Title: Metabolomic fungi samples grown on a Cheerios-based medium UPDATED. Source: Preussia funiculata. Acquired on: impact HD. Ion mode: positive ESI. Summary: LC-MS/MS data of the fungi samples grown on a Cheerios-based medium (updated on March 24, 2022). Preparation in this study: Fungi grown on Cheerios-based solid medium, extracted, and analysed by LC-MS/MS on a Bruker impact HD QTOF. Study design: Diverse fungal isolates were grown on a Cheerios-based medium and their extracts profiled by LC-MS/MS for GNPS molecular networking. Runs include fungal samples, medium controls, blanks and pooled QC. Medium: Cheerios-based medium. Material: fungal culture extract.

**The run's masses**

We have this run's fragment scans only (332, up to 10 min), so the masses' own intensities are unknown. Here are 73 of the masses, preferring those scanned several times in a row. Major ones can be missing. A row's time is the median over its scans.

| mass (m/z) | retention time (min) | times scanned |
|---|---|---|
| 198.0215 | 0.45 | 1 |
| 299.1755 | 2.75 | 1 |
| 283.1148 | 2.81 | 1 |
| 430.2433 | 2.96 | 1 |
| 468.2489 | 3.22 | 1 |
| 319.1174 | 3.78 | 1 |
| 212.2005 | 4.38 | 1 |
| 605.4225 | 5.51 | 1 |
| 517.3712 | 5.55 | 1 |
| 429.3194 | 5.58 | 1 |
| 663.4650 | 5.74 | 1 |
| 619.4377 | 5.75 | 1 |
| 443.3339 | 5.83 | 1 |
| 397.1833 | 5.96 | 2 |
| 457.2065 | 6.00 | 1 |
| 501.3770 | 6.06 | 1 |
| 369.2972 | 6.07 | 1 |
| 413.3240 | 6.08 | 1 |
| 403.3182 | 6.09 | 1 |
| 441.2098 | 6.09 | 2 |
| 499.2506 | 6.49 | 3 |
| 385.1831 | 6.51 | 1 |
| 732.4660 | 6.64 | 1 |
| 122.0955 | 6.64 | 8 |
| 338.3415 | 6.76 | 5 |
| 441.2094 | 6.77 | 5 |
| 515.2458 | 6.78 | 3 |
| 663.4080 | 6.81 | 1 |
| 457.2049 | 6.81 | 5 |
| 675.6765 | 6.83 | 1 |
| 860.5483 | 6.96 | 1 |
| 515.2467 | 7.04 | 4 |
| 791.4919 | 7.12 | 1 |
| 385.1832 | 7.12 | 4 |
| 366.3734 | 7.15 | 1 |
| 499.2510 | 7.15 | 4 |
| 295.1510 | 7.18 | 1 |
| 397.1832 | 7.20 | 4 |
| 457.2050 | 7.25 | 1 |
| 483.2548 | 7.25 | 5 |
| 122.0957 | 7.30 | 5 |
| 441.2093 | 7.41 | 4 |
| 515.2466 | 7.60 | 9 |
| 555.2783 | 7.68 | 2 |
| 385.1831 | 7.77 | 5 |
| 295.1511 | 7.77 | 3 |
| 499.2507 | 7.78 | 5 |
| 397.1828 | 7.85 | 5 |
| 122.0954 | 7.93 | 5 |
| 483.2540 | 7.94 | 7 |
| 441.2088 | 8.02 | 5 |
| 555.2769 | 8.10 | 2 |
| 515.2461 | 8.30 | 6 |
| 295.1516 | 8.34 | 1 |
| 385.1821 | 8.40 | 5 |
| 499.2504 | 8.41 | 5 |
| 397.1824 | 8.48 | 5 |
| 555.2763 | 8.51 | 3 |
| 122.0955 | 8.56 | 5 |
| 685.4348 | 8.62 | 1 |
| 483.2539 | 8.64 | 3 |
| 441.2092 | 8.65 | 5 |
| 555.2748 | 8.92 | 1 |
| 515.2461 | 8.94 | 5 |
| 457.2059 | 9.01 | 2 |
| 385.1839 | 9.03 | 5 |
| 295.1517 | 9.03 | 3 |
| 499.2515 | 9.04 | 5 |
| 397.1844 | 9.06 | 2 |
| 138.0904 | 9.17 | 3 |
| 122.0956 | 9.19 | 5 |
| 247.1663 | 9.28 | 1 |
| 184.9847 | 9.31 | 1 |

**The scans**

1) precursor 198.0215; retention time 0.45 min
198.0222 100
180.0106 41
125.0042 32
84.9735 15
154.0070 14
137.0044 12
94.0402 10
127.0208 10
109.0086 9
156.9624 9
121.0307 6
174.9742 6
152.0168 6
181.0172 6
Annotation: C8H8NO3S+; most likely C8H7NO3S as [M+H]+. No structure assigned. (p = 0.81).
Fragment ions:
- m/z 84.9735 C3HOS+
- m/z 94.0402 C6H6O+•
- m/z 125.0042 C6H5OS+
- m/z 127.0208 C6H7OS+
- m/z 137.0044 C7H5OS+
- m/z 152.0168 C7H6NOS+
- m/z 154.0070 C7H6O2S+•
- m/z 180.0106 C8H6NO2S+
- m/z 198.0222 precursor

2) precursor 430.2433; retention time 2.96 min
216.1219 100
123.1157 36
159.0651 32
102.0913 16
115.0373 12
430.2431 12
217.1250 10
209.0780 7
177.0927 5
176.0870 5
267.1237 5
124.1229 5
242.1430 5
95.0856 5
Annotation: Likely COC(=O)CCC(=O)OCCN1C(C)(C)CC(OC(=O)CCC(=O)OC)CC1(C)C (C21H35NO8, [M+H]+). (p = 0.77). Likely class: Carboxylic acids and derivatives.
Ranked candidates for C21H35NO8 [M+H]+:
- COC(=O)CCC(=O)OCCN1C(C)(C)CC(OC(=O)CCC(=O)OC)CC1(C)C (77%)
- other (23%)
Fragment ions:
- m/z 95.0856 C7H11+
- m/z 102.0913 C5H12NO+
- m/z 123.1157 C9H15+
- m/z 159.0651 C7H11O4+ from *CCOC(=O)CCC(=O)OC
- m/z 216.1219 C10H18NO4+
- m/z 430.2431 precursor

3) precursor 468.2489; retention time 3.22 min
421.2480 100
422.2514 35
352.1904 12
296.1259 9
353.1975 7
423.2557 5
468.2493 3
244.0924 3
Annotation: C26H34N3O5+; most likely C26H33N3O5 as [M+H]+. No structure assigned.

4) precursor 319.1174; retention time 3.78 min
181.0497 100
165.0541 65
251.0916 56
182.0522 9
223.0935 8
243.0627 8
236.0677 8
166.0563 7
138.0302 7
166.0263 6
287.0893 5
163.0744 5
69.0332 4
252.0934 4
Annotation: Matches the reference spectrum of Dechlorogriseofulvin. Formula C17H18O6, ion [M+H]+, structure COC1=CC(=O)CC(C)C12Oc1cc(OC)cc(OC)c1C2=O. Belongs to Organoheterocyclic compounds > Benzofurans.
Fragment ions:
- m/z 163.0744 C10H11O2+
- m/z 181.0497 C9H9O4+
- m/z 251.0916 C13H15O5+
- m/z 287.0893 C16H15O5+

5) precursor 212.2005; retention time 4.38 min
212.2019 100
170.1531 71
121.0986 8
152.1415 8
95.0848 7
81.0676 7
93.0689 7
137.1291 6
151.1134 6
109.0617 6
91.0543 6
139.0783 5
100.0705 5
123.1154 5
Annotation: C13H26NO+; most likely C13H25NO as [M+H]+. No structure assigned. (p = 0.88).
Ranked candidates for C13H25NO [M+H]+:
- N-Ethyl-4-menthane-3-carboxamide, CCNC(=O)C1CC(C)CCC1C(C)C (13%)
- 3-propan-2-yl-3-azaspiro[5.5]undecan-9-ol, CC(C)N1CCC2(CCC(O)CC2)CC1 (4%)
- other (83%)
Fragment ions:
- m/z 91.0543 C7H7+
- m/z 93.0689 C7H9+
- m/z 95.0848 C7H11+
- m/z 123.1154 C9H15+
- m/z 170.1531 C10H20NO+
- m/z 212.2019 precursor

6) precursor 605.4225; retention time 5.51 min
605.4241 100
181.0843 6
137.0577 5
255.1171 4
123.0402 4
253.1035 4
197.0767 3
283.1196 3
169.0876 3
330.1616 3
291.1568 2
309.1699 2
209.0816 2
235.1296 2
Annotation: [M+Na]+ of C30H62O10; a weak lead is Polidocanol, CCCCCCCCCCCCOCCOCCOCCOCCOCCOCCOCCOCCOCCO or something close to it. This ion alone may not settle the call. (p = 0.51).
Fragment ions:
- m/z 309.1699 C17H25O5+
- m/z 605.4241 precursor

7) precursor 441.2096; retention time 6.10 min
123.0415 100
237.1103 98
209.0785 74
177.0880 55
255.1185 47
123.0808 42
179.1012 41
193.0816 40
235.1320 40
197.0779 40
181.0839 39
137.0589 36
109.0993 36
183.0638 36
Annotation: C20H34NaO9+; most likely C20H34O9 as [M+Na]+. No structure assigned. This scan alone may not settle the call. (p = 0.73).
Fragment ions:
- m/z 123.0808 C8H11O+
- m/z 235.1320 C14H19O3+

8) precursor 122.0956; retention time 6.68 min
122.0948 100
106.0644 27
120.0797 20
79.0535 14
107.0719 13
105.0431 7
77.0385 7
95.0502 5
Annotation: C8H12N+; most likely C8H11N as [M+H]+. No structure assigned. (p = 0.89).
Ranked candidates for C8H11N [M+H]+:
- 2,4,6-Trimethylpyridine, Cc1cc(C)nc(C)c1 (21%)
- 3,5-Xylidine, Cc1cc(C)cc(N)c1 (4%)
- 2,3-Xylidine, Cc1cccc(N)c1C (3%)
- 2,4-Dimethylaniline, Cc1ccc(N)c(C)c1 (3%)
- other (69%)
Fragment ions:
- m/z 77.0385 C6H5+
- m/z 79.0535 C6H7+
- m/z 106.0644 C7H8N+
- m/z 107.0719 C7H9N+•
- m/z 122.0948 precursor

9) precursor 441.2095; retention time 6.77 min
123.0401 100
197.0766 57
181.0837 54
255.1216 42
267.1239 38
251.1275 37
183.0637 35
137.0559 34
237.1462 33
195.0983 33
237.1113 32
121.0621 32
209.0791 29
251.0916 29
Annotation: C20H34NaO9+; most likely C20H34O9 as [M+Na]+. No structure assigned. This scan alone may not settle the call. (p = 0.81).
Fragment ions:
- m/z 251.1275 C14H19O4+

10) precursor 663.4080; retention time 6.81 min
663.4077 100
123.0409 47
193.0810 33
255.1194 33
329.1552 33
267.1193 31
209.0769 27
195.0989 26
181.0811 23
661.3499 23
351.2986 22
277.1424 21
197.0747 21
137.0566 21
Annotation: C35H60NaO10+; most likely C35H60O10 as [M+Na]+. No structure assigned. This scan alone may not settle the call. (p = 0.72)

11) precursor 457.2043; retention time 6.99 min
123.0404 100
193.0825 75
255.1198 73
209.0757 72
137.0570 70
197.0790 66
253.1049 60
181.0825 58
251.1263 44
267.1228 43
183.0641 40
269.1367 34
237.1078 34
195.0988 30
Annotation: C20H34NaO10+; most likely C20H34O10 as [M+Na]+. No structure assigned. This scan alone may not settle the call. (p = 0.77)

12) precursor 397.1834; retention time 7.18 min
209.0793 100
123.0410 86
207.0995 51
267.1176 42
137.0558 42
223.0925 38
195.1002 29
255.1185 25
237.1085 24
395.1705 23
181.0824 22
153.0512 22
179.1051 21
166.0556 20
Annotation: C18H30NaO8+; most likely C18H30O8 as [M+Na]+. No structure assigned. This scan alone may not settle the call. (p = 0.84).
Fragment ions:
- m/z 153.0512 C6H10NaO3+

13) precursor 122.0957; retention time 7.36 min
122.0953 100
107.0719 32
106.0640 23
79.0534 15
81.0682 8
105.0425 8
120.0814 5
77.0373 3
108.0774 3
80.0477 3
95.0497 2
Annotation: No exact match. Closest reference: 3,5-Dimethylpyridine, Cc1cncc(C)c1 ([M+H]+ 108.0808), shifted by +14.0157 (+CH2). Formula C8H11N, [M+H]+. Reads as one more CH2 (methylated form or homolog). The formula is firmer than the structure.
Fragment ions:
- m/z 77.0373 C6H5+
- m/z 79.0534 C6H7+
- m/z 106.0640 C7H8N+
- m/z 107.0719 C7H9N+•
- m/z 122.0953 precursor

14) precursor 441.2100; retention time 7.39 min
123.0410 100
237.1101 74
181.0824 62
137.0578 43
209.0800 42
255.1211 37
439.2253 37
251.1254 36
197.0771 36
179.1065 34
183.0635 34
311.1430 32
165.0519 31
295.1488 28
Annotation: C20H34NaO9+; most likely C20H34O9 as [M+Na]+. No structure assigned. This scan alone may not settle the call. (p = 0.80).
Fragment ions:
- m/z 179.1065 C11H15O2+
- m/z 295.1488 C14H24NaO5+

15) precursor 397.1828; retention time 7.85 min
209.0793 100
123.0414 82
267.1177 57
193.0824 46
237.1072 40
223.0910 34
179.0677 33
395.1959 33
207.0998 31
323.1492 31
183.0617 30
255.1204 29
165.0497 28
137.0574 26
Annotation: C18H30NaO8+; most likely C18H30O8 as [M+Na]+. No structure assigned. (p = 0.86).
Fragment ions:
- m/z 323.1492 C17H23O6+

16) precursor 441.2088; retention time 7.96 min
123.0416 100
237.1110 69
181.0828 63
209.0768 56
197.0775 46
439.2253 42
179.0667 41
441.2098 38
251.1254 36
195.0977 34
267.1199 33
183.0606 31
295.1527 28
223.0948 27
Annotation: C20H34NaO9+; most likely C20H34O9 as [M+Na]+. No structure assigned. This scan alone may not settle the call. (p = 0.80)

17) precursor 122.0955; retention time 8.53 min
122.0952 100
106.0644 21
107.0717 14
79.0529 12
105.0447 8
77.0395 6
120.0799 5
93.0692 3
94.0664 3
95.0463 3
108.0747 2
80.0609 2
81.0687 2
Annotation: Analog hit: 3,5-Dimethylpyridine | Cc1cncc(C)c1 | [M+H]+ | delta +14.0157 | +CH2. Likely C8H11N, observed as [M+H]+. Likely change: one more CH2 (methylated form or homolog). The link is tentative.
Fragment ions:
- m/z 77.0395 C6H5+
- m/z 79.0529 C6H7+
- m/z 81.0687 C6H9+
- m/z 93.0692 C7H9+
- m/z 106.0644 C7H8N+
- m/z 107.0717 C7H9N+•
- m/z 122.0952 precursor

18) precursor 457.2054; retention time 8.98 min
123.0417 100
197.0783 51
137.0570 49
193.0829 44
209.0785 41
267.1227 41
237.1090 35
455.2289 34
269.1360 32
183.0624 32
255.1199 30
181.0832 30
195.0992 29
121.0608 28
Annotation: C20H34NaO10+; most likely C20H34O10 as [M+Na]+. No structure assigned. (p = 0.83)

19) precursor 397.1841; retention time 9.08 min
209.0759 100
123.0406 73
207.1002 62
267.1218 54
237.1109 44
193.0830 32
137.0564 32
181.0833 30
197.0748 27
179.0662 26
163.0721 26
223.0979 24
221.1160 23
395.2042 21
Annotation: C18H30NaO8+; most likely C18H30O8 as [M+Na]+. No structure assigned. (p = 0.89).
Fragment ions:
- m/z 163.0721 C8H12NaO2+

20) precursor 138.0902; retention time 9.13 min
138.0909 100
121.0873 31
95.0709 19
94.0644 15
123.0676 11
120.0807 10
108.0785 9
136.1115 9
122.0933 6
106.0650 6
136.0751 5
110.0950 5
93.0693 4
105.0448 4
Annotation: C8H12NO+; most likely C8H11NO as [M+H]+. No structure assigned. (p = 0.91).
Fragment ions:
- m/z 93.0693 C7H9+
- m/z 94.0644 C6H8N+
- m/z 106.0650 C7H8N+
- m/z 110.0950 C7H12N+
- m/z 120.0807 C8H10N+
- m/z 121.0873 C8H11N+•
- m/z 123.0676 C7H9NO+•
- m/z 138.0909 precursor

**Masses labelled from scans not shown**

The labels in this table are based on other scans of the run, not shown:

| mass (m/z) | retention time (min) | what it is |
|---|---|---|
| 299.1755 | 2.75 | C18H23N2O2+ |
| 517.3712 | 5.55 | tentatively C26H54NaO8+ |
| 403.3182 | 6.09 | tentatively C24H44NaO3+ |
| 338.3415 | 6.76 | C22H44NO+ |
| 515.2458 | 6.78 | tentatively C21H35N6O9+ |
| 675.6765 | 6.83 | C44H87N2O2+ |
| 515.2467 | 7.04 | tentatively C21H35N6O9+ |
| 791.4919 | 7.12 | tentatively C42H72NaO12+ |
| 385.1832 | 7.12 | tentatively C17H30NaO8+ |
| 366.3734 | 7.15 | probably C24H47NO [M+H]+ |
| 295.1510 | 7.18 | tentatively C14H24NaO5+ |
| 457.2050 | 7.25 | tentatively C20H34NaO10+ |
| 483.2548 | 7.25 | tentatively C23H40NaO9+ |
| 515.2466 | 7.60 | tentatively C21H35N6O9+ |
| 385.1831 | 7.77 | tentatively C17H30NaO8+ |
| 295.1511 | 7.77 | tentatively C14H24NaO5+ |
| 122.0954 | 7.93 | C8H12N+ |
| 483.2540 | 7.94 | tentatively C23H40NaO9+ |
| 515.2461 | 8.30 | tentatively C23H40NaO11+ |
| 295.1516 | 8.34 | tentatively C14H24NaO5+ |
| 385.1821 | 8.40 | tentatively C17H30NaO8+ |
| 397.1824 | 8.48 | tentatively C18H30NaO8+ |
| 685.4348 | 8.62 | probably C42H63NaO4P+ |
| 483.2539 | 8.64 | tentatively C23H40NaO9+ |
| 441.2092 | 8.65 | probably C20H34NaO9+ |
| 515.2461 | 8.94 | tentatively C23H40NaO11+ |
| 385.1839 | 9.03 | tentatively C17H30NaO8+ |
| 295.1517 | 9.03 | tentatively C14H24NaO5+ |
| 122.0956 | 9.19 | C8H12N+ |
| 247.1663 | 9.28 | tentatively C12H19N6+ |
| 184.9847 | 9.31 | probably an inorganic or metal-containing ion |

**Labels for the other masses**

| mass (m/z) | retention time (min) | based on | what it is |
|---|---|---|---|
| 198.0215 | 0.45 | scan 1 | probably C8H7NO3S [M+H]+ |
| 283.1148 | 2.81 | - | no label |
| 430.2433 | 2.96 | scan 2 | likely COC(=O)CCC(=O)OCCN1C(C)(C)CC(OC(=O)CCC(=O)OC)CC1(C)C, C21H35NO8 [M+H]+, usually a lab contaminant |
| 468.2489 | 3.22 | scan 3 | probably C26H33N3O5 [M+H]+ |
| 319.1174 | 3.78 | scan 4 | putatively Dechlorogriseofulvin, C17H18O6 [M+H]+ |
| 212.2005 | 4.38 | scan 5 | probably C13H25NO [M+H]+ |
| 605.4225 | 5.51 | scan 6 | tentatively Polidocanol or an isomer, C30H62O10 [M+Na]+, usually a lab contaminant |
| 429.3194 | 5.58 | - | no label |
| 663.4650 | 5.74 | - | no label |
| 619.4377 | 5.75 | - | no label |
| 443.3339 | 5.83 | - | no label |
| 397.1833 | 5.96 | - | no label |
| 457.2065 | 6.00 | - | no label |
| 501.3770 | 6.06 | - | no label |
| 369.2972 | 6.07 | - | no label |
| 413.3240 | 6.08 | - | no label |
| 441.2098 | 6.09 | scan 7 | probably C20H34O9 [M+Na]+ |
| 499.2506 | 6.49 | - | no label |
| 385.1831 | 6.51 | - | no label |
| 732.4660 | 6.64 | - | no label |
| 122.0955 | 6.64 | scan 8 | probably C8H11N [M+H]+ |
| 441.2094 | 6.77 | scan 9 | probably C20H34O9 [M+Na]+ |
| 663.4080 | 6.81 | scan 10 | probably C35H60O10 [M+Na]+ |
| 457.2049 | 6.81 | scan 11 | probably C20H34O10 [M+Na]+ |
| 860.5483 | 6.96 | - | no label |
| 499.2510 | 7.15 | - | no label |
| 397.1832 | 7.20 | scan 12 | probably C18H30O8 [M+Na]+ |
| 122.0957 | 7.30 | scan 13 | probably C8H11N [M+H]+ |
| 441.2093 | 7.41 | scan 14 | probably C20H34O9 [M+Na]+ |
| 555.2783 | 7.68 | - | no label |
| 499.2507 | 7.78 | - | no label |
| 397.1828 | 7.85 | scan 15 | probably C18H30O8 [M+Na]+ |
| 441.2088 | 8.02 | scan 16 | probably C20H34O9 [M+Na]+ |
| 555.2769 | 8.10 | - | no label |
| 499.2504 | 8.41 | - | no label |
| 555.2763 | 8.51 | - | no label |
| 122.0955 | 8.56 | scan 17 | probably C8H11N [M+H]+ |
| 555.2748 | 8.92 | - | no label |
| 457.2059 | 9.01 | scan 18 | probably C20H34O10 [M+Na]+ |
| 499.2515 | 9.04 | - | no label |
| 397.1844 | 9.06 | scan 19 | probably C18H30O8 [M+Na]+ |
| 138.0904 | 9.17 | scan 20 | probably C8H11NO [M+H]+ |

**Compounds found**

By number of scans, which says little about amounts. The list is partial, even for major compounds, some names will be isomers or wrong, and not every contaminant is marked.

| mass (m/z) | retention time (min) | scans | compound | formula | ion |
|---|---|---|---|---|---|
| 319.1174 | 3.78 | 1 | putatively Dechlorogriseofulvin | C17H18O6 | [M+H]+ |
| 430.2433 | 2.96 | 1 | likely COC(=O)CCC(=O)OCCN1C(C)(C)CC(OC(=O)CCC(=O)OC)CC1(C)C, usually a lab contaminant | C21H35NO8 | [M+H]+ |
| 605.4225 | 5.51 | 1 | tentatively Polidocanol or an isomer, usually a lab contaminant | C30H62O10 | [M+Na]+ |